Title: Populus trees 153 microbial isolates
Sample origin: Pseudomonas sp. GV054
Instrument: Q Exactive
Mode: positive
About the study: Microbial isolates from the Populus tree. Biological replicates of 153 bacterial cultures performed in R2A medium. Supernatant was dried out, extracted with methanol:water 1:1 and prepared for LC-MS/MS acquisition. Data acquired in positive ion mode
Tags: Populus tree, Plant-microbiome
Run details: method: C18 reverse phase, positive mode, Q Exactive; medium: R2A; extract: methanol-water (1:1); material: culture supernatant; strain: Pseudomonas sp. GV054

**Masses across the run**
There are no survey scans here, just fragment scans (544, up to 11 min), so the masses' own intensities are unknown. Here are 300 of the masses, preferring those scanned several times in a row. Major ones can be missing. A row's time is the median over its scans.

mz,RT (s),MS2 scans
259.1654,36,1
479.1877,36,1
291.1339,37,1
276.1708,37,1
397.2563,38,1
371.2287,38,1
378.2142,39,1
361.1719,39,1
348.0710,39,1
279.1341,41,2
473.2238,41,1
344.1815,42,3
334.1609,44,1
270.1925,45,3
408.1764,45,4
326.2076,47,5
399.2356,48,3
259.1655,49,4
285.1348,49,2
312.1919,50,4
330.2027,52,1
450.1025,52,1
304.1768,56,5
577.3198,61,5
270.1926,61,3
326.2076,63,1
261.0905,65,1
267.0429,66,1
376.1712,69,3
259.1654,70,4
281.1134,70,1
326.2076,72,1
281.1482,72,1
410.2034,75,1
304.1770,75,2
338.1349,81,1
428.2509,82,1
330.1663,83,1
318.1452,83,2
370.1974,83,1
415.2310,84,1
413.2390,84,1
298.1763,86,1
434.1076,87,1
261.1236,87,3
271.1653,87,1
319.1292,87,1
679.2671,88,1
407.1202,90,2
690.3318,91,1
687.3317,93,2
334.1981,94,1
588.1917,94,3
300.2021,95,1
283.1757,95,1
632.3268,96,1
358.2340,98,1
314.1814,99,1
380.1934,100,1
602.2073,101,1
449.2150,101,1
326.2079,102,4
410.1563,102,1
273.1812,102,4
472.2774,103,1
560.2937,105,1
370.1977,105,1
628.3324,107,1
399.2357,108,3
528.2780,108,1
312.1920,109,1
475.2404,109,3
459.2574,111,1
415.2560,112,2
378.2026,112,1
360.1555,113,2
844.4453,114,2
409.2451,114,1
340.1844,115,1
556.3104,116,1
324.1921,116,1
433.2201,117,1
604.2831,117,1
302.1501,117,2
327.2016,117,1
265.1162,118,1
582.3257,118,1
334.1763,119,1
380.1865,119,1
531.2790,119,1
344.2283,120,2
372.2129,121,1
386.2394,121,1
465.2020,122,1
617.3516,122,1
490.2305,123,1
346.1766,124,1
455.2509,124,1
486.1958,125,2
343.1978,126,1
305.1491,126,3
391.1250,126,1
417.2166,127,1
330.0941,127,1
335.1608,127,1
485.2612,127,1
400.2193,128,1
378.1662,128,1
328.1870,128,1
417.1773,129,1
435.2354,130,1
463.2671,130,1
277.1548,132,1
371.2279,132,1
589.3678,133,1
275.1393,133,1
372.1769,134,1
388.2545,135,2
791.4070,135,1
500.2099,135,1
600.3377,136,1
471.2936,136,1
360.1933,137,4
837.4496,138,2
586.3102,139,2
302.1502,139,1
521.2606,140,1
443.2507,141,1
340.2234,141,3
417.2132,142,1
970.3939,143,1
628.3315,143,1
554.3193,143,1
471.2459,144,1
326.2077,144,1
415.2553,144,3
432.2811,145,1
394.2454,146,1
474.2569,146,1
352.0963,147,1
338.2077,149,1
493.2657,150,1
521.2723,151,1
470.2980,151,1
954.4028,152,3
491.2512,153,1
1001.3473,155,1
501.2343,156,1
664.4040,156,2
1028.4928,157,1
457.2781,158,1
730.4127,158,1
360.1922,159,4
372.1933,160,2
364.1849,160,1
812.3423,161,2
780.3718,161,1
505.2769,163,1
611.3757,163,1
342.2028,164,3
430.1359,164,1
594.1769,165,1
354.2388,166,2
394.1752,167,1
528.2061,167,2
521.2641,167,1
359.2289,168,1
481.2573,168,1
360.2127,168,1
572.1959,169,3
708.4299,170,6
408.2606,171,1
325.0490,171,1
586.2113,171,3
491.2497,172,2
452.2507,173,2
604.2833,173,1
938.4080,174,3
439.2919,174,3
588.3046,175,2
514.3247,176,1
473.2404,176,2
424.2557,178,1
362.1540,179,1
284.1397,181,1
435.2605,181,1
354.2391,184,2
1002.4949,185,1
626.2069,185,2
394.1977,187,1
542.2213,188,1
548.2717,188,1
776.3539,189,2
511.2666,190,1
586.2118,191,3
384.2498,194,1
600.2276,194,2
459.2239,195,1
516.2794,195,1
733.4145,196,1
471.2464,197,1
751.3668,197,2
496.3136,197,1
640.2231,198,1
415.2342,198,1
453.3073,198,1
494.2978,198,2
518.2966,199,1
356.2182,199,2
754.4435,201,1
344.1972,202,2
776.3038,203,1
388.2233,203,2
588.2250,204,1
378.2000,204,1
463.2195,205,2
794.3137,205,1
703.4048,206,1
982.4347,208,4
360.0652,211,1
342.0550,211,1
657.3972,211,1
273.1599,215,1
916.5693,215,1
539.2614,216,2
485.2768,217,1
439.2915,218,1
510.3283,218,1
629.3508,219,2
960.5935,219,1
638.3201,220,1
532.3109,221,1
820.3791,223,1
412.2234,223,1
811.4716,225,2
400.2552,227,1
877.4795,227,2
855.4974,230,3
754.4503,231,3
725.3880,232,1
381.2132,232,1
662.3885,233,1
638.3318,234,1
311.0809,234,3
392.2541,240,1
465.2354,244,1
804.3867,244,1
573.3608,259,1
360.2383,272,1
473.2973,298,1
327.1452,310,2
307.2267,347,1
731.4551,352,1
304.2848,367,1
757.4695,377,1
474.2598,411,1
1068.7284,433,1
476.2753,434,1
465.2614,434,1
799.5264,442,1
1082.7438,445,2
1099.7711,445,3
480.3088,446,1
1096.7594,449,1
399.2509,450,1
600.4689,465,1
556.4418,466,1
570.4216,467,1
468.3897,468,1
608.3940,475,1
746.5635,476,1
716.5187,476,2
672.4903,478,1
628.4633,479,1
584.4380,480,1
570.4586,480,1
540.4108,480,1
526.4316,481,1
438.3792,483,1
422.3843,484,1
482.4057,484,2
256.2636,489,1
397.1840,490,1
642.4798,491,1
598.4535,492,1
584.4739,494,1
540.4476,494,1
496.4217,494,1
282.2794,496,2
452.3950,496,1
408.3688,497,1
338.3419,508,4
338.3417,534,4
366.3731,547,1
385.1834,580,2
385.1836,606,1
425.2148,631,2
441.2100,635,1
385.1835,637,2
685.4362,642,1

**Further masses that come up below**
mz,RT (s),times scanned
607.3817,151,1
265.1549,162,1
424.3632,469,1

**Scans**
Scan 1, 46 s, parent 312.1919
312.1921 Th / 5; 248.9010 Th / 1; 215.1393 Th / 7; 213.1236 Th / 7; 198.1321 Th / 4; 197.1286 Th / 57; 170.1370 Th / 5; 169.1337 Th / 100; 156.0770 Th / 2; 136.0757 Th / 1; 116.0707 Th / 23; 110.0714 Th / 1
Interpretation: [M+H]+ of C15H25N3O4; a weak lead is Pro-Val-Pro, CC(C)C(NC(=O)C1CCCN1)C(=O)N1CCCC1C(=O)O or something close to it. (p = 0.52).
Candidates for C15H25N3O4 [M+H]+, with the chance of each:
Pro-Val-Pro, CC(C)C(NC(=O)C1CCCN1)C(=O)N1CCCC1C(=O)O 0.42
Val-pro-pro, CC(C)C(N)C(=O)N1CCCC1C(=O)N1CCCC1C(=O)O 0.11
not listed 0.47
Peak formulas, by exact mass:
312.1921 precursor
215.1393 C10H19N2O3+
213.1236 C10H17N2O3+
197.1286 C10H17N2O2+
169.1337 C9H17N2O+
116.0707 C5H10NO2+

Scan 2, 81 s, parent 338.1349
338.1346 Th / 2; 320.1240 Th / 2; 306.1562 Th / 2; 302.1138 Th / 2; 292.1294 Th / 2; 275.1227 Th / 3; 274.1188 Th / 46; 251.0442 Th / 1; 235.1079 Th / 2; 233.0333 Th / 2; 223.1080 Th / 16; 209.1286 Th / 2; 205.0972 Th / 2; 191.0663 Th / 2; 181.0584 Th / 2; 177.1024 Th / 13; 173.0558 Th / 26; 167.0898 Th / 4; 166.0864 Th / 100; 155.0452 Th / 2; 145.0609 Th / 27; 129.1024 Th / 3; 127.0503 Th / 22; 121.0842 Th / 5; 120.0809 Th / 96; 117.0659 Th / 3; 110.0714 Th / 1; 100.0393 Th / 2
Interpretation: [M+H]+ of C15H19N3O6; a weak lead is Asp-Gly-Phe, NC(CC(=O)O)C(=O)NCC(=O)NC(Cc1ccccc1)C(=O)O or something close to it. (p = 0.64).
Peak formulas, by exact mass:
338.1346 precursor
274.1188 C14H16N3O3+
223.1080 C11H15N2O3+
177.1024 C10H13N2O+
173.0558 C6H9N2O4+
166.0864 C9H12NO2+
145.0609 C5H9N2O3+
127.0503 C5H7N2O2+
120.0809 C8H10N+

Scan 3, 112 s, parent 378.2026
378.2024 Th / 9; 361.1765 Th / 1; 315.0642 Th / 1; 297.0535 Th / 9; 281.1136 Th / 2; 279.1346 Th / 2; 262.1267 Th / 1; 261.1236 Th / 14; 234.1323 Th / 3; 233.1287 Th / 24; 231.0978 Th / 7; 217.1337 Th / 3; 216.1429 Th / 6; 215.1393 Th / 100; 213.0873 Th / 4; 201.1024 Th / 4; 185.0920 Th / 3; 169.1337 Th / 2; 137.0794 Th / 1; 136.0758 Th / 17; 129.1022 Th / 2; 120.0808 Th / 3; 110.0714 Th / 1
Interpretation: [M+H]+ of C19H27N3O5; probably Tyr-Pro-Val, CC(C)C(NC(=O)C1CCCN1C(=O)C(N)Cc1ccc(O)cc1)C(=O)O or a near isomer. (p = 0.73).
Peak formulas, by exact mass:
378.2024 precursor
261.1236 C14H17N2O3+
233.1287 C13H17N2O2+
231.0978 C9H15N2O5+
215.1393 C10H19N2O3+
201.1024 C12H13N2O+
136.0758 C8H10NO+

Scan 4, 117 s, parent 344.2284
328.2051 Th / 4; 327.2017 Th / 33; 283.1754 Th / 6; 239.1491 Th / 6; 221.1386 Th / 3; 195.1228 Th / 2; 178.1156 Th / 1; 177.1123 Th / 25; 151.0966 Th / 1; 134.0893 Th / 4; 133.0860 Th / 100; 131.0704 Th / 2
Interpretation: C14H30O8, seen as [M+NH4]+; assigned to heptaethylene glycol, OCCOCCOCCOCCOCCOCCOCCO. (p = 0.99).
Candidates for C14H30O8 [M+NH4]+, with the chance of each:
heptaethylene glycol, OCCOCCOCCOCCOCCOCCOCCO 0.99
not listed 0.01
Peak formulas, by exact mass:
327.2017 C14H31O8+
283.1754 C12H27O7+ from *OCCOCCOCCOCCOCCOCCO
239.1491 C10H23O6+ from *OCCOCCOCCOCCOCCO
177.1123 C8H17O4+ from *CCOCCOCCOCCO
133.0860 C6H13O3+ from *CCOCCOCCO

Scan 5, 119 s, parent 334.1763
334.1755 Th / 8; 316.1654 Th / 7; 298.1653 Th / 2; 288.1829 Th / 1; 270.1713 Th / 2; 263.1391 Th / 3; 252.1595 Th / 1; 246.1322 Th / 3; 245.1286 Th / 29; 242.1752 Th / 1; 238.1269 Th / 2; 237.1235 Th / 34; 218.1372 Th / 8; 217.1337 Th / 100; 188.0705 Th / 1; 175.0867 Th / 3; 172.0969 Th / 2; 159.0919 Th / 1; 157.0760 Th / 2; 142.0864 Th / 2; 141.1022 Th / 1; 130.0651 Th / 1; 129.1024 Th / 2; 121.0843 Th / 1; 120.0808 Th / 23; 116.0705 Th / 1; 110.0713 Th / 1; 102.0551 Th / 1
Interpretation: [M+H]+ of C17H23N3O4; a weak lead is Pro-Phe-Ala, CC(NC(=O)C(Cc1ccccc1)NC(=O)C1CCCN1)C(=O)O or something close to it. (p = 0.52). Class: Polypeptides.
Candidates for C17H23N3O4 [M+H]+, with the chance of each:
Pro-Phe-Ala, CC(NC(=O)C(Cc1ccccc1)NC(=O)C1CCCN1)C(=O)O 0.38
not listed 0.62
Peak formulas, by exact mass:
334.1755 precursor
316.1654 C17H22N3O3+
245.1286 C14H17N2O2+
237.1235 C12H17N2O3+
217.1337 C13H17N2O+
120.0808 C8H10N+

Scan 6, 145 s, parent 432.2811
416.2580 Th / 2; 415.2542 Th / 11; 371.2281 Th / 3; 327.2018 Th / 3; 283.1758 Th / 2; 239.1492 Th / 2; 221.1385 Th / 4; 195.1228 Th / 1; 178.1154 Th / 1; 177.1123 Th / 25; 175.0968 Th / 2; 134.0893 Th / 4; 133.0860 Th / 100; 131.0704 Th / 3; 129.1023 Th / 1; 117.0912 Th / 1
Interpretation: C18H38O10, seen as [M+NH4]+; assigned to Nonaethylene glycol, OCCOCCOCCOCCOCCOCCOCCOCCOCCO. (p = 0.92).
Candidates for C18H38O10 [M+NH4]+, with the chance of each:
Nonaethylene glycol, OCCOCCOCCOCCOCCOCCOCCOCCOCCO 0.92
not listed 0.08
Peak formulas, by exact mass:
415.2542 C18H39O10+
177.1123 C8H17O4+ from *CCOCCOCCOCCO
133.0860 C6H13O3+ from *CCOCCOCCO

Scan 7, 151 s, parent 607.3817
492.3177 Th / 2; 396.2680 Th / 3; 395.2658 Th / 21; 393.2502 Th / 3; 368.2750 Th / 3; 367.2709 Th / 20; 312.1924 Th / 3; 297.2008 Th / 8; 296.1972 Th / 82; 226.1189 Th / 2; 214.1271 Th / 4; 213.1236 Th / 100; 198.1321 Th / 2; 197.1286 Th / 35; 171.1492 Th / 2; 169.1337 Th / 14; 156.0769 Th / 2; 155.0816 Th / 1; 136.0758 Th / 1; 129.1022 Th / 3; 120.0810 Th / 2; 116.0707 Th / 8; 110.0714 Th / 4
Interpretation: [M+H]+ of C30H50N6O7; a weak lead is CC(C)C(NC(=O)C1CCCN1)C(=O)NC(C(=O)NC(C(=O)N1CCCC1C(=O)N1CCCC1C(=O)O)C(C)C)C(C)C or something close to it. (p = 0.65).
Peak formulas, by exact mass:
395.2658 C20H35N4O4+
367.2709 C19H35N4O3+
296.1972 C15H26N3O3+
213.1236 C10H17N2O3+
197.1286 C10H17N2O2+
169.1337 C9H17N2O+
116.0707 C5H10NO2+

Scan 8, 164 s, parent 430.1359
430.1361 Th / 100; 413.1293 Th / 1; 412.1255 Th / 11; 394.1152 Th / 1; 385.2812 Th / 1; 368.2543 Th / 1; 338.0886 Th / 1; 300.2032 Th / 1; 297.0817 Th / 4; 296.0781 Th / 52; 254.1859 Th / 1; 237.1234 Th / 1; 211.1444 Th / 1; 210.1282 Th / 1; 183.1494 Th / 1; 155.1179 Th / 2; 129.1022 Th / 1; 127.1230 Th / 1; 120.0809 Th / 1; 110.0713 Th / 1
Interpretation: [M+H]+ of C19H19N5O7; best candidate, uncertain: O=c1[nH]c(=O)c2nc(-c3c[nH]c4ccccc34)c(=O)n(CC(O)C(O)C(O)CO)c2[nH]1. (p = 0.63).
Candidates for C19H19N5O7 [M+H]+, with the chance of each:
O=c1[nH]c(=O)c2nc(-c3c[nH]c4ccccc34)c(=O)n(CC(O)C(O)C(O)CO)c2[nH]1 0.63
not listed 0.37
Peak formulas, by exact mass:
430.1361 precursor
412.1255 C19H18N5O6+
296.0781 C14H10N5O3+

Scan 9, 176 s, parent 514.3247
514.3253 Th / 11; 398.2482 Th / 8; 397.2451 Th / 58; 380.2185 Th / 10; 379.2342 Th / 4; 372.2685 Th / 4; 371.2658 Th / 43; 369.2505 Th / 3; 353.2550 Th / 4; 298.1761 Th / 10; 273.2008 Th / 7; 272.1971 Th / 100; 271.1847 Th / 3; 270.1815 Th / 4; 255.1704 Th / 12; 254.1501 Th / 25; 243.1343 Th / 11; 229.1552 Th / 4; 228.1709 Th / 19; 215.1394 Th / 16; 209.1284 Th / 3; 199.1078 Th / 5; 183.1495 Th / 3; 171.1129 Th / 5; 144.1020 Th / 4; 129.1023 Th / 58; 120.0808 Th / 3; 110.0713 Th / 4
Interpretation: [M+H]+ of C24H43N5O7; a weak lead is CC(C)C(NC(=O)NC(C(=O)NC1CCCCNC(=O)CC(O)C(C(C)C)NC1=O)C(C)C)C(=O)O or something close to it. (p = 0.50).
Candidates for C24H43N5O7 [M+H]+, with the chance of each:
CC(C)C(NC(=O)NC(C(=O)NC1CCCCNC(=O)CC(O)C(C(C)C)NC1=O)C(C)C)C(=O)O 0.29
not listed 0.71
Peak formulas, by exact mass:
514.3253 precursor
397.2451 C19H33N4O5+
380.2185 C19H30N3O5+
379.2342 C19H31N4O4+
371.2658 C18H35N4O4+
298.1761 C14H24N3O4+
272.1971 C13H26N3O3+
270.1815 C13H24N3O3+
255.1704 C13H23N2O3+
254.1501 C12H20N3O3+
243.1343 C11H19N2O4+
229.1552 C11H21N2O3+
228.1709 C11H22N3O2+
215.1394 C10H19N2O3+
199.1078 C9H15N2O3+
171.1129 C8H15N2O2+
144.1020 C7H14NO2+
129.1023 C6H13N2O+
110.0713 C5H8N3+

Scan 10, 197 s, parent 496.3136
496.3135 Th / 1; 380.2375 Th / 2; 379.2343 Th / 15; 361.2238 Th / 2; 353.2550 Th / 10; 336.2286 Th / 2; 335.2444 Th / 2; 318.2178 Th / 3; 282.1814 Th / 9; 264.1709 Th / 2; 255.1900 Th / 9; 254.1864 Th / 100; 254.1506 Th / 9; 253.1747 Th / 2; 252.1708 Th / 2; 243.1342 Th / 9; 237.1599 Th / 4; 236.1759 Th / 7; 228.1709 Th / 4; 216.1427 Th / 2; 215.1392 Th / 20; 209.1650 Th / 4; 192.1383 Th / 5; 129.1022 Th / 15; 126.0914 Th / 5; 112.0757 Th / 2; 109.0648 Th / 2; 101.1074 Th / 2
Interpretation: [M+H]+ of C24H41N5O6; a weak lead is Syringolin B, CC(C)C1C=CC(=O)NCCCCC(NC(=O)C(NC(=O)NC(C(=O)O)C(C)C)C(C)C)C(=O)N1 or something close to it. (p = 0.50).
Peak formulas, by exact mass:
496.3135 precursor
379.2343 C19H31N4O4+
353.2550 C18H33N4O3+
282.1814 C14H24N3O3+
254.1864 C13H24N3O2+
254.1506 C12H20N3O3+
243.1342 C11H19N2O4+
237.1599 C13H21N2O2+
236.1759 C13H22N3O+
228.1709 C11H22N3O2+
215.1392 C10H19N2O3+
192.1383 C12H18NO+
129.1022 C6H13N2O+
126.0914 C7H12NO+

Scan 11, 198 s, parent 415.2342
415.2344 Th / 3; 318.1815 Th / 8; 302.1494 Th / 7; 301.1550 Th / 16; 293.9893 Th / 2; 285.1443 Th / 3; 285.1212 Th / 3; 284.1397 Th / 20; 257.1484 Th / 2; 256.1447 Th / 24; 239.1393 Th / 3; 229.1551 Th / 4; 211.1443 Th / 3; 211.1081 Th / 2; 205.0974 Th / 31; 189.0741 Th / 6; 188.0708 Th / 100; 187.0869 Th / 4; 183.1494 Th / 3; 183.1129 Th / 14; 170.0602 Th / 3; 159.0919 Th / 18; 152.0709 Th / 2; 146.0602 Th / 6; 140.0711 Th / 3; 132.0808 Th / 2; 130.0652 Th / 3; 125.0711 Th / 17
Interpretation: [M+H]+ of C22H30N4O4; a weak lead is CCC(C)C(NC(=O)C(Cc1c[nH]c2ccccc12)NC(=O)C1CCCN1)C(=O)O or something close to it. (p = 0.51).
Peak formulas, by exact mass:
415.2344 precursor
318.1815 C17H24N3O3+
302.1494 C16H20N3O3+
301.1550 C17H21N2O3+
284.1397 C16H18N3O2+
256.1447 C15H18N3O+
229.1551 C11H21N2O3+
205.0974 C11H13N2O2+
188.0708 C11H10NO2+
187.0869 C11H11N2O+
183.1129 C9H15N2O2+
159.0919 C10H11N2+
146.0602 C9H8NO+
125.0711 C6H9N2O+

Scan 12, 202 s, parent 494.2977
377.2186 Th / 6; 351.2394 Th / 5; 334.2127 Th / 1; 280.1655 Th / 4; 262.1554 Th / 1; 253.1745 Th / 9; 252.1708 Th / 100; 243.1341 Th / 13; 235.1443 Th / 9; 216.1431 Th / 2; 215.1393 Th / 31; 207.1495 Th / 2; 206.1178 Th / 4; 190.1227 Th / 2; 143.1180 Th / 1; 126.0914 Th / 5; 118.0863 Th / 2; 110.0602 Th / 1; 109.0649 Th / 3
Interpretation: [M+H]+ of C24H39N5O6; a weak lead is syringolin A, CC(C)C1C=CC(=O)NCCC=CC(NC(=O)C(NC(=O)NC(C(=O)O)C(C)C)C(C)C)C(=O)N1 or something close to it. (p = 0.64).
Peak formulas, by exact mass:
377.2186 C19H29N4O4+
351.2394 C18H31N4O3+
252.1708 C13H22N3O2+
243.1341 C11H19N2O4+
235.1443 C13H19N2O2+
215.1393 C10H19N2O3+
206.1178 C12H16NO2+
126.0914 C7H12NO+

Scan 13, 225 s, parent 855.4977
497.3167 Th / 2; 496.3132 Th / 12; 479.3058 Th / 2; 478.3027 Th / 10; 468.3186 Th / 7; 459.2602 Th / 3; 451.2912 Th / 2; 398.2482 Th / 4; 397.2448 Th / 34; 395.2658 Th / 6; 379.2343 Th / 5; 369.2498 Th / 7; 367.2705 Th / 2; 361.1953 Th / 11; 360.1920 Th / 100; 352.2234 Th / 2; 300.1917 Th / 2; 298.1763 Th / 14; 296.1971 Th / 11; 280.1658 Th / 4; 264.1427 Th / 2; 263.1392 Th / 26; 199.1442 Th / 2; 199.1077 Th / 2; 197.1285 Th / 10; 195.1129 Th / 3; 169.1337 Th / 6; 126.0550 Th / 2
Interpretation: [M+H]+ of C43H66N8O10; a weak lead is CC(C)C(NC(=O)C(NC(=O)C1CCCN1C(=O)C(N)C(C)O)C(C)C)C(=O)NC(C(=O)N1CCCC1C(=O)N1CCCC1C(=O)NC(Cc1ccccc1)C(=O)O)C(C)C or something close to it. (p = 0.63). Class: Polypeptides.
Peak formulas, by exact mass:
298.1763 C14H24N3O4+
296.1971 C15H26N3O3+
280.1658 C14H22N3O3+
263.1392 C14H19N2O3+
197.1285 C10H17N2O2+
169.1337 C9H17N2O+

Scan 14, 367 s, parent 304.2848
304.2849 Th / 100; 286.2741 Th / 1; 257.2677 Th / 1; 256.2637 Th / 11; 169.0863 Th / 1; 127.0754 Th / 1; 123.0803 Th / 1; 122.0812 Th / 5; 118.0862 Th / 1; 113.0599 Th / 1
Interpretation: [M+H]+ of C17H37NO3; a weak lead is N,N-bis(2-hydroxyethyl)tridecan-1-amine oxide, CCCCCCCCCCCCC[N+]([O-])(CCO)CCO or something close to it. (p = 0.68).
Peak formulas, by exact mass:
304.2849 precursor
286.2741 C17H36NO2+
256.2637 C16H34NO+
127.0754 C7H11O2+
123.0803 C8H11O+
122.0812 C4H12NO3+
118.0862 C5H12NO2+
113.0599 C6H9O2+

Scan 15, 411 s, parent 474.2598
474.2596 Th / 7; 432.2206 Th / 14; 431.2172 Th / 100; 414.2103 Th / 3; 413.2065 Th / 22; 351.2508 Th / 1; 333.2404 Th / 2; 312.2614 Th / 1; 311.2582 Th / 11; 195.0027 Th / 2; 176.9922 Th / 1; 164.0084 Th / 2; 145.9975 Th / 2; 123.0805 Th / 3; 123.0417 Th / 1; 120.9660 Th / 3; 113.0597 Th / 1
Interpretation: Tentatively the lipid LPE 16:1 (C21H42NO7P, [M+Na]+). (p = 0.52).
Peak formulas, by exact mass:
474.2596 precursor
431.2172 C19H37NaO7P+
413.2065 C19H35NaO6P+
311.2582 C19H35O3+

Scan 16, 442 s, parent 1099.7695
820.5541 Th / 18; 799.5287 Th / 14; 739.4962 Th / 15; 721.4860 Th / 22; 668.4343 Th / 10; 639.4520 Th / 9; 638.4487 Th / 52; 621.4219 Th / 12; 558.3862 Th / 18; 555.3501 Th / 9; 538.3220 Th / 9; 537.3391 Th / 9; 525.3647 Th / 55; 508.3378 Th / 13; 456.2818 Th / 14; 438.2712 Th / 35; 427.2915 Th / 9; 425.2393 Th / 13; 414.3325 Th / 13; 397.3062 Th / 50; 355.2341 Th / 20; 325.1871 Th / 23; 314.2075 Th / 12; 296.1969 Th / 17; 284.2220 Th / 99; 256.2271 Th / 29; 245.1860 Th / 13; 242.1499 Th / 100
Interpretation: [M+NH4]+ of C54H99N9O13; a weak lead is Syringafactin A, CCCCCCCC(O)CC(=O)NC(CC(C)C)C(=O)NC(CC(C)C)C(=O)NC(CCC(N)=O)C(=O)NC(CC(C)C)C(=O)NC(C(=O)NC(C(=O)NC(CC(C)C)C(=O)NC(CC(C)C)C(=O)O)C(C)C)C(C)O or something close to it. (p = 0.50).
Peak formulas, by exact mass:
799.5287 C38H71N8O10+
414.3325 C22H44N3O4+
314.2075 C15H28N3O4+
296.1969 C15H26N3O3+
284.2220 C16H30NO3+
256.2271 C15H30NO2+
245.1860 C12H25N2O3+
242.1499 C11H20N3O3+

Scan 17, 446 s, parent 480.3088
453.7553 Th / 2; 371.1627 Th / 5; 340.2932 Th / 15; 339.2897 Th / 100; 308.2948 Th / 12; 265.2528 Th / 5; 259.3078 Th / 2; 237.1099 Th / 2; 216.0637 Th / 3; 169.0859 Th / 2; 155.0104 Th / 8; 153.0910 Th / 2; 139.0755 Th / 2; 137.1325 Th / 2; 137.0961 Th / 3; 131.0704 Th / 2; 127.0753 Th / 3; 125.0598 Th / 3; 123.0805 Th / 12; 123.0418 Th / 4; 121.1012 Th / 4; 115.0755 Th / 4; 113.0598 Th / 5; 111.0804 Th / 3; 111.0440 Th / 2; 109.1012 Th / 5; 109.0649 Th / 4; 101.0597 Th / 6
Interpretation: Lipid: LPE 18:1 (C23H46NO7P, [M+H]+).
Peak formulas, by exact mass:
339.2897 C21H39O3+
308.2948 C20H38NO+
265.2528 C18H33O+
155.0104 C3H8O5P+
123.0805 C8H11O+
121.1012 C9H13+
113.0598 C6H9O2+
109.1012 C8H13+
109.0649 C7H9O+
101.0597 C5H9O2+

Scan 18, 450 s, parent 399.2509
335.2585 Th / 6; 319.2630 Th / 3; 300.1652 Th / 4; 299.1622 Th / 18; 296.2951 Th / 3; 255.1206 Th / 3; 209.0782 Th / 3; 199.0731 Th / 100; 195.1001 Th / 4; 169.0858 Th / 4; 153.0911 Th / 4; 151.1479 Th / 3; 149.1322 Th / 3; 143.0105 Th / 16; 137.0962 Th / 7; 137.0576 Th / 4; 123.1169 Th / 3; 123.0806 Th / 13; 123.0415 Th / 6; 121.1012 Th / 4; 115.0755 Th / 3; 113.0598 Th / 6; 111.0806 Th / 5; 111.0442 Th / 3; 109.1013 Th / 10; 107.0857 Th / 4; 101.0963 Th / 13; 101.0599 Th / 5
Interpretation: Likely Tri(butoxyethyl)phosphate, CCCCOCCOP(=O)(OCCOCCCC)OCCOCCCC (C18H39O7P, [M+H]+). (p = 0.90).
Candidates for C18H39O7P [M+H]+, with the chance of each:
Tri(butoxyethyl)phosphate, CCCCOCCOP(=O)(OCCOCCCC)OCCOCCCC 0.90
not listed 0.10
Peak formulas, by exact mass:
299.1622 C12H28O6P+ from *OP(=O)(OCCOCCCC)OCCOCCCC
199.0731 C6H16O5P+
169.0858 C9H13O3+
143.0105 C2H8O5P+
137.0962 C9H13O+
123.0806 C8H11O+
113.0598 C6H9O2+
111.0806 C7H11O+
109.1013 C8H13+
101.0963 C6H13O+ from *CCOCCCC
101.0599 C5H9O2+

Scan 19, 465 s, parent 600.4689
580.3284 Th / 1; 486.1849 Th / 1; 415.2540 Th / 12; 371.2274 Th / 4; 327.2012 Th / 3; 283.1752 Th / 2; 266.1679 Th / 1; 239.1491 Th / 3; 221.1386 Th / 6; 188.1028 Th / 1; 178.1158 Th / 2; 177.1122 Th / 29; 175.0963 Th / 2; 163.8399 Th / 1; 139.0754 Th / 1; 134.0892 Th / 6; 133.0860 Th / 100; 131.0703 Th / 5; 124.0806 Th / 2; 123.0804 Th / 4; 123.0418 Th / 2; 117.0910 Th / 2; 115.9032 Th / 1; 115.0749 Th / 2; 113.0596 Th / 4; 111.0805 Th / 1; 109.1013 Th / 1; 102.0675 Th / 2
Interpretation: [M+NH4]+ of C30H62O10; probably Polidocanol, CCCCCCCCCCCCOCCOCCOCCOCCOCCOCCOCCOCCOCCO or a near isomer. (p = 0.76).
Peak formulas, by exact mass:
415.2540 C18H39O10+
371.2274 C16H35O9+
221.1386 C10H21O5+
177.1122 C8H17O4+
133.0860 C6H13O3+
131.0703 C6H11O3+

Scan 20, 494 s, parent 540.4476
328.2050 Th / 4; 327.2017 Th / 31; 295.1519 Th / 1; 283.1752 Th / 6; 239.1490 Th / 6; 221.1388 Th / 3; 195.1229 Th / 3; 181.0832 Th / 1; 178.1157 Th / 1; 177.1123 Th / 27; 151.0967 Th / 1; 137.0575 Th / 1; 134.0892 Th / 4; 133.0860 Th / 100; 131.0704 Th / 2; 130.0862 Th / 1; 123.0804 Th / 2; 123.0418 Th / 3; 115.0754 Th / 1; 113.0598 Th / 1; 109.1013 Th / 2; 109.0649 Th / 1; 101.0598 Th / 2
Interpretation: [M+NH4]+ of C28H58O8; a weak lead is CCCCCCCCCCCCCCOCCOCCOCCOCCOCCOCCOCCO or something close to it. (p = 0.51).
Peak formulas, by exact mass:
327.2017 C14H31O8+
283.1752 C12H27O7+
239.1490 C10H23O6+

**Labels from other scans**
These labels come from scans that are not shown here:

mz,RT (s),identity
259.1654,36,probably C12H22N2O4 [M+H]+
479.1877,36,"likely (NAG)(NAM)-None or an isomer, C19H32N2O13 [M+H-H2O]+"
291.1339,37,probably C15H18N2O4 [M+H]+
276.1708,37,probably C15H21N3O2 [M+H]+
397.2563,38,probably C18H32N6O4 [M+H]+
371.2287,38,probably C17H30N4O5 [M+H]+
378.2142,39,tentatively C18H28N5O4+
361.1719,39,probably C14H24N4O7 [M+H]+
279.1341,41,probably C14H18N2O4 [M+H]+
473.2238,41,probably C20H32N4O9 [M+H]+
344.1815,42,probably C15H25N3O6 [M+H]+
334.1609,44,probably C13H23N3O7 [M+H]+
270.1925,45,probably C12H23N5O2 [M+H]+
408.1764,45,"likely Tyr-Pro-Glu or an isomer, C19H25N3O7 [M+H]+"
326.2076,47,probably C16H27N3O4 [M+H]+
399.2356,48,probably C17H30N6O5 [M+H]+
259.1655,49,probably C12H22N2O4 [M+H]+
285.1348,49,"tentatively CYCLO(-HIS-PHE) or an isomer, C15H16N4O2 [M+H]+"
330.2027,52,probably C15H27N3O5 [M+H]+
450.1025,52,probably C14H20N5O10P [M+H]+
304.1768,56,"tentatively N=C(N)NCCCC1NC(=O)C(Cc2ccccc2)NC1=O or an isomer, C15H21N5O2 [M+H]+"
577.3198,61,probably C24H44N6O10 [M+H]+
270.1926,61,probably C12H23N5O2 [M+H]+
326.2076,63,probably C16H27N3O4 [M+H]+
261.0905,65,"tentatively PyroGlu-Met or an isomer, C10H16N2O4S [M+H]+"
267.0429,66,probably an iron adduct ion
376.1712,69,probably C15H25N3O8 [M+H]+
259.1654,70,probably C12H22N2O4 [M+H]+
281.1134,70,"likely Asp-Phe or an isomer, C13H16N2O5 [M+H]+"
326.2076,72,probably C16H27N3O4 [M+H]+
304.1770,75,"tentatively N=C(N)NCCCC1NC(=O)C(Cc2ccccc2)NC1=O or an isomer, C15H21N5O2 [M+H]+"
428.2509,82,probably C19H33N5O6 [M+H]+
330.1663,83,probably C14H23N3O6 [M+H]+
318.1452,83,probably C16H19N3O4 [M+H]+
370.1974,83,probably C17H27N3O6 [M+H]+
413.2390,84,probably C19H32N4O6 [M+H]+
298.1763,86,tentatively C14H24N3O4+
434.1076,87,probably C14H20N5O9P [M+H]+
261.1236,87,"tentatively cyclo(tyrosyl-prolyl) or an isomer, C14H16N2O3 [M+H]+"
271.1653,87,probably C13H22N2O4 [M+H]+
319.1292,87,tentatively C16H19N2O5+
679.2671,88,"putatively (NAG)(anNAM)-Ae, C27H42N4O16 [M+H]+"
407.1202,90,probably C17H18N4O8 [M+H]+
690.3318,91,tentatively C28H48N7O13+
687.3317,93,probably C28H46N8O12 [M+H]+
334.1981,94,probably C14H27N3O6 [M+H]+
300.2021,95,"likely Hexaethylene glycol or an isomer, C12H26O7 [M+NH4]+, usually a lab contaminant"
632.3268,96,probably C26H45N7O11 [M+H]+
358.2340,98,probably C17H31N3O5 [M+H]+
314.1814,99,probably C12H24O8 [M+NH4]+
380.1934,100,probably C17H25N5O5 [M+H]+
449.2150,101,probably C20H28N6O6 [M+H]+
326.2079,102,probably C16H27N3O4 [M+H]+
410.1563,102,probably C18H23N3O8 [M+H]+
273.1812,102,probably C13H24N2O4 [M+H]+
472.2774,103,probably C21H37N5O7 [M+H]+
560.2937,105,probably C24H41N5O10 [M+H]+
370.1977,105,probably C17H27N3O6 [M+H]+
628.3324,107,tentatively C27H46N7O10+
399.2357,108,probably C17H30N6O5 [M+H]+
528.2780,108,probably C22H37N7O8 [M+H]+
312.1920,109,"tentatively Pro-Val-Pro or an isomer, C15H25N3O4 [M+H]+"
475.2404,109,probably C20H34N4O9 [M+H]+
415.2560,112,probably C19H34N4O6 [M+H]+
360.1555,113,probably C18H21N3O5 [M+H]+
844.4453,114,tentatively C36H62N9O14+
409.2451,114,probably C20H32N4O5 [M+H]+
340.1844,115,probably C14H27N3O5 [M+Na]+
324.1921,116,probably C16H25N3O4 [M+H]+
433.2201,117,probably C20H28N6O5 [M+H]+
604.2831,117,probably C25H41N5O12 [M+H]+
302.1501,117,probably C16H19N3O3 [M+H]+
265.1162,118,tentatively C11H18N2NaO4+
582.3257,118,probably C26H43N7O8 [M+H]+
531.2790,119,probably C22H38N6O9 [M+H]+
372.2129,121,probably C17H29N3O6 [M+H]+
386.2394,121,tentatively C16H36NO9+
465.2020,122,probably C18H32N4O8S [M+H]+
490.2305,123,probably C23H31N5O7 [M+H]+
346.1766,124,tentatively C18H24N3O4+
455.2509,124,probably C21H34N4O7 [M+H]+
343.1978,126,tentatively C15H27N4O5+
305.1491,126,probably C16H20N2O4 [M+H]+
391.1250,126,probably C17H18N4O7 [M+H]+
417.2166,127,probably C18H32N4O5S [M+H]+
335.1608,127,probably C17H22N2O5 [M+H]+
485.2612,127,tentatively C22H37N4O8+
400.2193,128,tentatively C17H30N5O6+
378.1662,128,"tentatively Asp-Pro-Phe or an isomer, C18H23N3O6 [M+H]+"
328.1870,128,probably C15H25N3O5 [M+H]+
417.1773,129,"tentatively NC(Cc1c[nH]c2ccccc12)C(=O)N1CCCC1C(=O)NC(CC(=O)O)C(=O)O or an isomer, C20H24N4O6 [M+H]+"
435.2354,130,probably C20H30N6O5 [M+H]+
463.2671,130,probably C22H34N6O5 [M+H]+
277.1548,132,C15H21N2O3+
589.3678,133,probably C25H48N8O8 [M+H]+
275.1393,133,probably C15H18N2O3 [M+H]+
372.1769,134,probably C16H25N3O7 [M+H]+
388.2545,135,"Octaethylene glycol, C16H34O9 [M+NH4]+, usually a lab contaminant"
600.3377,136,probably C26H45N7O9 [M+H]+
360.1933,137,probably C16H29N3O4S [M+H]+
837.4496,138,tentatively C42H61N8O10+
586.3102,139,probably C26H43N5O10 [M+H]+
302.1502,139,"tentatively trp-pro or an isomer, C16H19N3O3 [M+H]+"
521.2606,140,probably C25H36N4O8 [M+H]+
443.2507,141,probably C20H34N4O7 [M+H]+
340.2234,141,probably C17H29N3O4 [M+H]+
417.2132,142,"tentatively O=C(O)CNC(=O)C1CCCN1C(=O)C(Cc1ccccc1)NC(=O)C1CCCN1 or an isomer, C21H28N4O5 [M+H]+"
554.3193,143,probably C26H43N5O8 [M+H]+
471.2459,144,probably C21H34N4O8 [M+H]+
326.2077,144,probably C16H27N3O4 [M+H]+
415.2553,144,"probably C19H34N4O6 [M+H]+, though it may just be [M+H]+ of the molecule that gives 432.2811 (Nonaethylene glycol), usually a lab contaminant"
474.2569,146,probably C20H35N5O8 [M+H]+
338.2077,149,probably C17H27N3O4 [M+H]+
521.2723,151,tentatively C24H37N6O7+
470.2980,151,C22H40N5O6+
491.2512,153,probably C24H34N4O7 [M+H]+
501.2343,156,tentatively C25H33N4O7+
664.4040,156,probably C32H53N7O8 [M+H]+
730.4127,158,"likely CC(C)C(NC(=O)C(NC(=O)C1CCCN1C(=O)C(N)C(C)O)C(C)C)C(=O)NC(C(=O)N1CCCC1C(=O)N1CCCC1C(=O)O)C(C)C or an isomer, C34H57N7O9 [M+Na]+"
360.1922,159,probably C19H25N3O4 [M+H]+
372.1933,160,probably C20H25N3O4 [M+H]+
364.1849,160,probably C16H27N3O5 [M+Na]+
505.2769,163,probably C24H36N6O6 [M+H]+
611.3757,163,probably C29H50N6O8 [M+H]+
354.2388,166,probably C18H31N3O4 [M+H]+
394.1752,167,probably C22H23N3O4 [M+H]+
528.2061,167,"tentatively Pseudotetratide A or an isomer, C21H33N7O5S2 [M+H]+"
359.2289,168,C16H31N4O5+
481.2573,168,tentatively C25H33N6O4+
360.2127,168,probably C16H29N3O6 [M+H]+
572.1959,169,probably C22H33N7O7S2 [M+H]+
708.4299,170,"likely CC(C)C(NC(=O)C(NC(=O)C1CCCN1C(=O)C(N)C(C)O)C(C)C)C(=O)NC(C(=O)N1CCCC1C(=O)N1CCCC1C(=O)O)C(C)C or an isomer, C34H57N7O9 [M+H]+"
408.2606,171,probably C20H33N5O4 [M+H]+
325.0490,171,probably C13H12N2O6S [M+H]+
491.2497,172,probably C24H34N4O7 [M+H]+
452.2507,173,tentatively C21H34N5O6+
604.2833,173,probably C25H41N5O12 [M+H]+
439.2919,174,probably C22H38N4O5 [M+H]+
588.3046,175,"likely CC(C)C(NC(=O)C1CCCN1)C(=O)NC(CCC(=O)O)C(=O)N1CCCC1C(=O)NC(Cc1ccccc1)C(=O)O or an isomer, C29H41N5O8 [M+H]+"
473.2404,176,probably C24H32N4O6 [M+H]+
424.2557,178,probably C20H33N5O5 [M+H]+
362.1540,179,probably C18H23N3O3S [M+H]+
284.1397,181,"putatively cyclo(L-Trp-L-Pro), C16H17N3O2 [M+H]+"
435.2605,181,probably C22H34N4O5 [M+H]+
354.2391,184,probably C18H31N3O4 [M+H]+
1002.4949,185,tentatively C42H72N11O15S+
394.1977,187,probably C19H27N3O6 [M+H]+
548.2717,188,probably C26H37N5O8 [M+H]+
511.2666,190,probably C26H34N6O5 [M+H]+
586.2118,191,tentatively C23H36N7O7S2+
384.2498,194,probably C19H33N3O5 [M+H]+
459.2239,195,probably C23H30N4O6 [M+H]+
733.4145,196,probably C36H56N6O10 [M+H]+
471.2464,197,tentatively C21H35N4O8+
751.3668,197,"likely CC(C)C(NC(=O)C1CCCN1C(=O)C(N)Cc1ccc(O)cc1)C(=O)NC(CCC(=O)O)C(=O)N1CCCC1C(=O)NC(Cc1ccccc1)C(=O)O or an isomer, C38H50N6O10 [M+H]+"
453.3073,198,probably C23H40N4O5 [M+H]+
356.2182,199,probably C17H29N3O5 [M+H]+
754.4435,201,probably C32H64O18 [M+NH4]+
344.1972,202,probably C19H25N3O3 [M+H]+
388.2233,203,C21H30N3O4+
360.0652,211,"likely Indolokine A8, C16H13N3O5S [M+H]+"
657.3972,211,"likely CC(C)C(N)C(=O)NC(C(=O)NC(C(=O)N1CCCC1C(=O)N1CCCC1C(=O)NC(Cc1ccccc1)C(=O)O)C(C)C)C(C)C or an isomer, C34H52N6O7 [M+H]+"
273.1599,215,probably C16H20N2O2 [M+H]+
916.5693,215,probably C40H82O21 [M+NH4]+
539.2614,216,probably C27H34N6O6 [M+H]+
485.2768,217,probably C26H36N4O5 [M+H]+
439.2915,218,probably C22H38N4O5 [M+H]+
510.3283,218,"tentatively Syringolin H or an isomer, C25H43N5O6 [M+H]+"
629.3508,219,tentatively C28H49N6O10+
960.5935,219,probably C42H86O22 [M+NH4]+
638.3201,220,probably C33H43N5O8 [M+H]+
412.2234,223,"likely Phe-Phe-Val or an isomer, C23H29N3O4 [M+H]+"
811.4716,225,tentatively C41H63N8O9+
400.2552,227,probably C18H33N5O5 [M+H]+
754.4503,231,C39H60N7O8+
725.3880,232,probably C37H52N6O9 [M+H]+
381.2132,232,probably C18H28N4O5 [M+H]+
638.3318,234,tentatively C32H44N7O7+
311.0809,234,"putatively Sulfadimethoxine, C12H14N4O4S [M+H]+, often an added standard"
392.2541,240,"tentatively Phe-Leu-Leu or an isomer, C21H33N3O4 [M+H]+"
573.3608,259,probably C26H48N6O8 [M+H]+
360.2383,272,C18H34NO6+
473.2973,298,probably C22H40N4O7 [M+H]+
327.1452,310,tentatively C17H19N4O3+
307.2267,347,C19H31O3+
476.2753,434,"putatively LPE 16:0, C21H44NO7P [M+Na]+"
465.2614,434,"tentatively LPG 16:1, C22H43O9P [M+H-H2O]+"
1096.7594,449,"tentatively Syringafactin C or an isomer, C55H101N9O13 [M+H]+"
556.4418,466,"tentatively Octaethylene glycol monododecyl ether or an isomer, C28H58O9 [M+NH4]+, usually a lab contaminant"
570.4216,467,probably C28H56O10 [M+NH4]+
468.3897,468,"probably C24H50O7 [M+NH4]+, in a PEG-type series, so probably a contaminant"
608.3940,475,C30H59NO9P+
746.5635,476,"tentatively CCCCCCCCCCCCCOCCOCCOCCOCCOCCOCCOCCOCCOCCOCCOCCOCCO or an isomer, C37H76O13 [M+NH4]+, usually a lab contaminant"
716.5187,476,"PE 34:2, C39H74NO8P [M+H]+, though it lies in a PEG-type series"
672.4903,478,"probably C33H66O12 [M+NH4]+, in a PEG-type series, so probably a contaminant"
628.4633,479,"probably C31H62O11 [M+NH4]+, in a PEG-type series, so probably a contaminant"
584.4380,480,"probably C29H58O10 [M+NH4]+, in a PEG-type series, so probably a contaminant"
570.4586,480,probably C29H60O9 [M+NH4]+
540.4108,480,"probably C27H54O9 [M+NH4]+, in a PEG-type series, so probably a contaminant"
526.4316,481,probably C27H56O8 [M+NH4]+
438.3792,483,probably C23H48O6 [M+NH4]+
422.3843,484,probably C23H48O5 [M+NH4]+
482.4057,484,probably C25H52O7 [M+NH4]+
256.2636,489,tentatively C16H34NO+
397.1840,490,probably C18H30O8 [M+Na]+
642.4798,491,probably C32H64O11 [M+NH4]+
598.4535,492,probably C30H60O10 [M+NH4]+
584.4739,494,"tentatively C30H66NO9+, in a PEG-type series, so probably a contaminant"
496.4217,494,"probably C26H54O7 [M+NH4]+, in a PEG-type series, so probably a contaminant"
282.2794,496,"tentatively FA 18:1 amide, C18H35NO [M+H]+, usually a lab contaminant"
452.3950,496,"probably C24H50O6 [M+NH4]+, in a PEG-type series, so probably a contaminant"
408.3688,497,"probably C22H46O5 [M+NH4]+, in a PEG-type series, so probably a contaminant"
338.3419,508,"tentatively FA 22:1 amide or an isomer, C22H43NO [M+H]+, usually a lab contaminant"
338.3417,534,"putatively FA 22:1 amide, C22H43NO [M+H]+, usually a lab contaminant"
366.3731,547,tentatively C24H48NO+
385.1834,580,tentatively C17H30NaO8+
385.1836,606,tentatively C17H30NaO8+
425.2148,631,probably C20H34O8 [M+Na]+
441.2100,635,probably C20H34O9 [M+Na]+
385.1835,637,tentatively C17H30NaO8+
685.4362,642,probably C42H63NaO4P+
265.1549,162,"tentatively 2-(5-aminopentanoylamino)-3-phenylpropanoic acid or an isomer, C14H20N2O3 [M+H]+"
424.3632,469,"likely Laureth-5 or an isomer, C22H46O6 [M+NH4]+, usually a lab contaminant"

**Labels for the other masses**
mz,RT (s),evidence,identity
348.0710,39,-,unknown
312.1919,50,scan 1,"tentatively Pro-Val-Pro or an isomer, C15H25N3O4 [M+H]+"
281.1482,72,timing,probably [M+Na]+ of the molecule that gives 259.1654 (C12H22N2O4)
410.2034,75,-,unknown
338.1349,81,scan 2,"tentatively Asp-Gly-Phe or an isomer, C15H19N3O6 [M+H]+"
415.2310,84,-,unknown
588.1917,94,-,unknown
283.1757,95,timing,"probably [M+H]+ of the molecule that gives 300.2021 (likely Hexaethylene glycol or an isomer), usually a lab contaminant"
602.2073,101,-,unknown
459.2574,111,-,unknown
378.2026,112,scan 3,"likely Tyr-Pro-Val or an isomer, C19H27N3O5 [M+H]+"
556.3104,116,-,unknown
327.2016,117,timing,"probably [M+H]+ of the molecule that gives 344.2283 (heptaethylene glycol), usually a lab contaminant"
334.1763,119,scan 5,"tentatively Pro-Phe-Ala or an isomer, C17H23N3O4 [M+H]+"
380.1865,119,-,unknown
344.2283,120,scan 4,"heptaethylene glycol, C14H30O8 [M+NH4]+, usually a lab contaminant"
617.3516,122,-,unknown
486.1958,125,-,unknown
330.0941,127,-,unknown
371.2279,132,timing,"probably [M+H]+ of the molecule that gives 388.2545 (Octaethylene glycol), usually a lab contaminant"
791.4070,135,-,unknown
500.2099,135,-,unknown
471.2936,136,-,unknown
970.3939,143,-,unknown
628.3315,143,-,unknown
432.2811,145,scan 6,"Nonaethylene glycol, C18H38O10 [M+NH4]+, usually a lab contaminant"
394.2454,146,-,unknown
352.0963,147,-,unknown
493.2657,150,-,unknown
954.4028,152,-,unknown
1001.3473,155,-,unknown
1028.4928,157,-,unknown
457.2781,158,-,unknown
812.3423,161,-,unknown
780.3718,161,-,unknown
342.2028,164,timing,probably [M+H]+ of the molecule that gives 364.1849 (C16H27N3O5)
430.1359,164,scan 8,"tentatively O=c1[nH]c(=O)c2nc(-c3c[nH]c4ccccc34)c(=O)n(CC(O)C(O)C(O)CO)c2[nH]1, C19H19N5O7 [M+H]+"
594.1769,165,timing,probably [M+Na]+ of the molecule that gives 572.1959 (C22H33N7O7S2)
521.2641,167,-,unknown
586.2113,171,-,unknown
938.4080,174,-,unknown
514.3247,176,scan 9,"tentatively CC(C)C(NC(=O)NC(C(=O)NC1CCCCNC(=O)CC(O)C(C(C)C)NC1=O)C(C)C)C(=O)O or an isomer, C24H43N5O7 [M+H]+"
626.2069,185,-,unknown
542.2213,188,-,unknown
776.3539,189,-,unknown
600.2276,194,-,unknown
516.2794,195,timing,probably [M+Na]+ of the molecule that gives 494.2978 (tentatively syringolin A or an isomer)
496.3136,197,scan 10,"tentatively Syringolin B or an isomer, C24H41N5O6 [M+H]+"
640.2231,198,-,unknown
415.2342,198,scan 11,"tentatively CCC(C)C(NC(=O)C(Cc1c[nH]c2ccccc12)NC(=O)C1CCCN1)C(=O)O or an isomer, C22H30N4O4 [M+H]+"
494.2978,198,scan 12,"tentatively syringolin A or an isomer, C24H39N5O6 [M+H]+"
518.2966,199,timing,probably [M+Na]+ of the molecule that gives 496.3136 (tentatively Syringolin B or an isomer)
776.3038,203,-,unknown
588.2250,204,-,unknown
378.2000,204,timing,probably [M+Na]+ of the molecule that gives 356.2182 (C17H29N3O5)
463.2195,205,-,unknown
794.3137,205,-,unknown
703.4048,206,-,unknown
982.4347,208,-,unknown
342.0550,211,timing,probably [M+H-H2O]+ of the molecule that gives 360.0652 (likely Indolokine A8)
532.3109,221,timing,probably [M+Na]+ of the molecule that gives 510.3283 (tentatively Syringolin H or an isomer)
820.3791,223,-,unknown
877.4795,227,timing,probably [M+Na]+ of the molecule that gives 855.4974 (C43H66N8O10)
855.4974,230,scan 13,"tentatively CC(C)C(NC(=O)C(NC(=O)C1CCCN1C(=O)C(N)C(C)O)C(C)C)C(=O)NC(C(=O)N1CCCC1C(=O)N1CCCC1C(=O)NC(Cc1ccccc1)C(=O)O)C(C)C or an isomer, C43H66N8O10 [M+H]+"
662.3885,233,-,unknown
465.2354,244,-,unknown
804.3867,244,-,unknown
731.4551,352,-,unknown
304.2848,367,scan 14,"tentatively N,N-bis(2-hydroxyethyl)tridecan-1-amine oxide or an isomer, C17H37NO3 [M+H]+, usually a lab contaminant"
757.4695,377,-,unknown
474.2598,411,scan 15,"tentatively LPE 16:1, C21H42NO7P [M+Na]+"
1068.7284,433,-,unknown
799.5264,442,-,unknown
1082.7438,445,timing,probably [M+H]+ of the molecule that gives 1099.7711 (tentatively Syringafactin A or an isomer)
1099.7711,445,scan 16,"tentatively Syringafactin A or an isomer, C54H99N9O13 [M+NH4]+"
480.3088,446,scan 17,"LPE 18:1, C23H46NO7P [M+H]+"
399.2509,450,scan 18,"likely Tri(butoxyethyl)phosphate, C18H39O7P [M+H]+, usually a lab contaminant"
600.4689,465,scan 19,"likely Polidocanol or an isomer, C30H62O10 [M+NH4]+, usually a lab contaminant"
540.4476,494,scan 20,"tentatively CCCCCCCCCCCCCCOCCOCCOCCOCCOCCOCCOCCO or an isomer, C28H58O8 [M+NH4]+, usually a lab contaminant"
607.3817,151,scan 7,"tentatively CC(C)C(NC(=O)C1CCCN1)C(=O)NC(C(=O)NC(C(=O)N1CCCC1C(=O)N1CCCC1C(=O)O)C(C)C)C(C)C or an isomer, C30H50N6O7 [M+H]+"

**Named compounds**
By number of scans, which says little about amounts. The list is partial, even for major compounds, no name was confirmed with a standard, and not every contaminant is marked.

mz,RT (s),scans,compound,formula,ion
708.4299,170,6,likely CC(C)C(NC(=O)C(NC(=O)C1CCCN1C(=O)C(N)C(C)O)C(C)C)C(=O)NC(C(=O)N1CCCC1C(=O)N1CCCC1C(=O)O)C(C)C or an isomer,C34H57N7O9,[M+H]+
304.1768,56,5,tentatively N=C(N)NCCCC1NC(=O)C(Cc2ccccc2)NC1=O or an isomer,C15H21N5O2,[M+H]+
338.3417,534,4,"putatively FA 22:1 amide, usually a lab contaminant",C22H43NO,[M+H]+
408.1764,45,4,likely Tyr-Pro-Glu or an isomer,C19H25N3O7,[M+H]+
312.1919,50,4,tentatively Pro-Val-Pro or an isomer,C15H25N3O4,[M+H]+
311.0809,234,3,"putatively Sulfadimethoxine, often an added standard",C12H14N4O4S,[M+H]+
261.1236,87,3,tentatively cyclo(tyrosyl-prolyl) or an isomer,C14H16N2O3,[M+H]+
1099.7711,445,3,tentatively Syringafactin A or an isomer,C54H99N9O13,[M+NH4]+
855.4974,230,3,tentatively CC(C)C(NC(=O)C(NC(=O)C1CCCN1C(=O)C(N)C(C)O)C(C)C)C(=O)NC(C(=O)N1CCCC1C(=O)N1CCCC1C(=O)NC(Cc1ccccc1)C(=O)O)C(C)C or an isomer,C43H66N8O10,[M+H]+
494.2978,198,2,tentatively syringolin A or an isomer,C24H39N5O6,[M+H]+
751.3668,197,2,likely CC(C)C(NC(=O)C1CCCN1C(=O)C(N)Cc1ccc(O)cc1)C(=O)NC(CCC(=O)O)C(=O)N1CCCC1C(=O)NC(Cc1ccccc1)C(=O)O or an isomer,C38H50N6O10,[M+H]+
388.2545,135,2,"Octaethylene glycol, usually a lab contaminant",C16H34O9,[M+NH4]+
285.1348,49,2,tentatively CYCLO(-HIS-PHE) or an isomer,C15H16N4O2,[M+H]+
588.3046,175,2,likely CC(C)C(NC(=O)C1CCCN1)C(=O)NC(CCC(=O)O)C(=O)N1CCCC1C(=O)NC(Cc1ccccc1)C(=O)O or an isomer,C29H41N5O8,[M+H]+
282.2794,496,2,"tentatively FA 18:1 amide, usually a lab contaminant",C18H35NO,[M+H]+
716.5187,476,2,PE 34:2,C39H74NO8P,[M+H]+
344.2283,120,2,"heptaethylene glycol, usually a lab contaminant",C14H30O8,[M+NH4]+
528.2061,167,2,tentatively Pseudotetratide A or an isomer,C21H33N7O5S2,[M+H]+
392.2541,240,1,tentatively Phe-Leu-Leu or an isomer,C21H33N3O4,[M+H]+
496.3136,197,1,tentatively Syringolin B or an isomer,C24H41N5O6,[M+H]+
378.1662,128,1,tentatively Asp-Pro-Phe or an isomer,C18H23N3O6,[M+H]+
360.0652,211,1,likely Indolokine A8,C16H13N3O5S,[M+H]+
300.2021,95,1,"likely Hexaethylene glycol or an isomer, usually a lab contaminant",C12H26O7,[M+NH4]+
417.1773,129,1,tentatively NC(Cc1c[nH]c2ccccc12)C(=O)N1CCCC1C(=O)NC(CC(=O)O)C(=O)O or an isomer,C20H24N4O6,[M+H]+
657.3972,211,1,likely CC(C)C(N)C(=O)NC(C(=O)NC(C(=O)N1CCCC1C(=O)N1CCCC1C(=O)NC(Cc1ccccc1)C(=O)O)C(C)C)C(C)C or an isomer,C34H52N6O7,[M+H]+
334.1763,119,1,tentatively Pro-Phe-Ala or an isomer,C17H23N3O4,[M+H]+
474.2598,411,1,tentatively LPE 16:1,C21H42NO7P,[M+Na]+
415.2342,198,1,tentatively CCC(C)C(NC(=O)C(Cc1c[nH]c2ccccc12)NC(=O)C1CCCN1)C(=O)O or an isomer,C22H30N4O4,[M+H]+
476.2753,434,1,putatively LPE 16:0,C21H44NO7P,[M+Na]+
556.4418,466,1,"tentatively Octaethylene glycol monododecyl ether or an isomer, usually a lab contaminant",C28H58O9,[M+NH4]+
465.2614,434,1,tentatively LPG 16:1,C22H43O9P,[M+H-H2O]+
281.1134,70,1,likely Asp-Phe or an isomer,C13H16N2O5,[M+H]+
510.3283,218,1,tentatively Syringolin H or an isomer,C25H43N5O6,[M+H]+
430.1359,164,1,tentatively O=c1[nH]c(=O)c2nc(-c3c[nH]c4ccccc34)c(=O)n(CC(O)C(O)C(O)CO)c2[nH]1,C19H19N5O7,[M+H]+
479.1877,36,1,likely (NAG)(NAM)-None or an isomer,C19H32N2O13,[M+H-H2O]+
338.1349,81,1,tentatively Asp-Gly-Phe or an isomer,C15H19N3O6,[M+H]+
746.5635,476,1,"tentatively CCCCCCCCCCCCCOCCOCCOCCOCCOCCOCCOCCOCCOCCOCCOCCOCCO or an isomer, usually a lab contaminant",C37H76O13,[M+NH4]+
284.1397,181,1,putatively cyclo(L-Trp-L-Pro),C16H17N3O2,[M+H]+
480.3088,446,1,LPE 18:1,C23H46NO7P,[M+H]+
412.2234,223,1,likely Phe-Phe-Val or an isomer,C23H29N3O4,[M+H]+
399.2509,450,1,"likely Tri(butoxyethyl)phosphate, usually a lab contaminant",C18H39O7P,[M+H]+
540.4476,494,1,"tentatively CCCCCCCCCCCCCCOCCOCCOCCOCCOCCOCCOCCO or an isomer, usually a lab contaminant",C28H58O8,[M+NH4]+
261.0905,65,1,tentatively PyroGlu-Met or an isomer,C10H16N2O4S,[M+H]+
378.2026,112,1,likely Tyr-Pro-Val or an isomer,C19H27N3O5,[M+H]+
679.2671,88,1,putatively (NAG)(anNAM)-Ae,C27H42N4O16,[M+H]+
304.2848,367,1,"tentatively N,N-bis(2-hydroxyethyl)tridecan-1-amine oxide or an isomer, usually a lab contaminant",C17H37NO3,[M+H]+
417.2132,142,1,tentatively O=C(O)CNC(=O)C1CCCN1C(=O)C(Cc1ccccc1)NC(=O)C1CCCN1 or an isomer,C21H28N4O5,[M+H]+
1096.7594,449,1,tentatively Syringafactin C or an isomer,C55H101N9O13,[M+H]+
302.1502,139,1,tentatively trp-pro or an isomer,C16H19N3O3,[M+H]+
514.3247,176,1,tentatively CC(C)C(NC(=O)NC(C(=O)NC1CCCCNC(=O)CC(O)C(C(C)C)NC1=O)C(C)C)C(=O)O or an isomer,C24H43N5O7,[M+H]+
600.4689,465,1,"likely Polidocanol or an isomer, usually a lab contaminant",C30H62O10,[M+NH4]+
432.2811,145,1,"Nonaethylene glycol, usually a lab contaminant",C18H38O10,[M+NH4]+
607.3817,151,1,tentatively CC(C)C(NC(=O)C1CCCN1)C(=O)NC(C(=O)NC(C(=O)N1CCCC1C(=O)N1CCCC1C(=O)O)C(C)C)C(C)C or an isomer,C30H50N6O7,[M+H]+
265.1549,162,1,tentatively 2-(5-aminopentanoylamino)-3-phenylpropanoic acid or an isomer,C14H20N2O3,[M+H]+
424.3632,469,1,"likely Laureth-5 or an isomer, usually a lab contaminant",C22H46O6,[M+NH4]+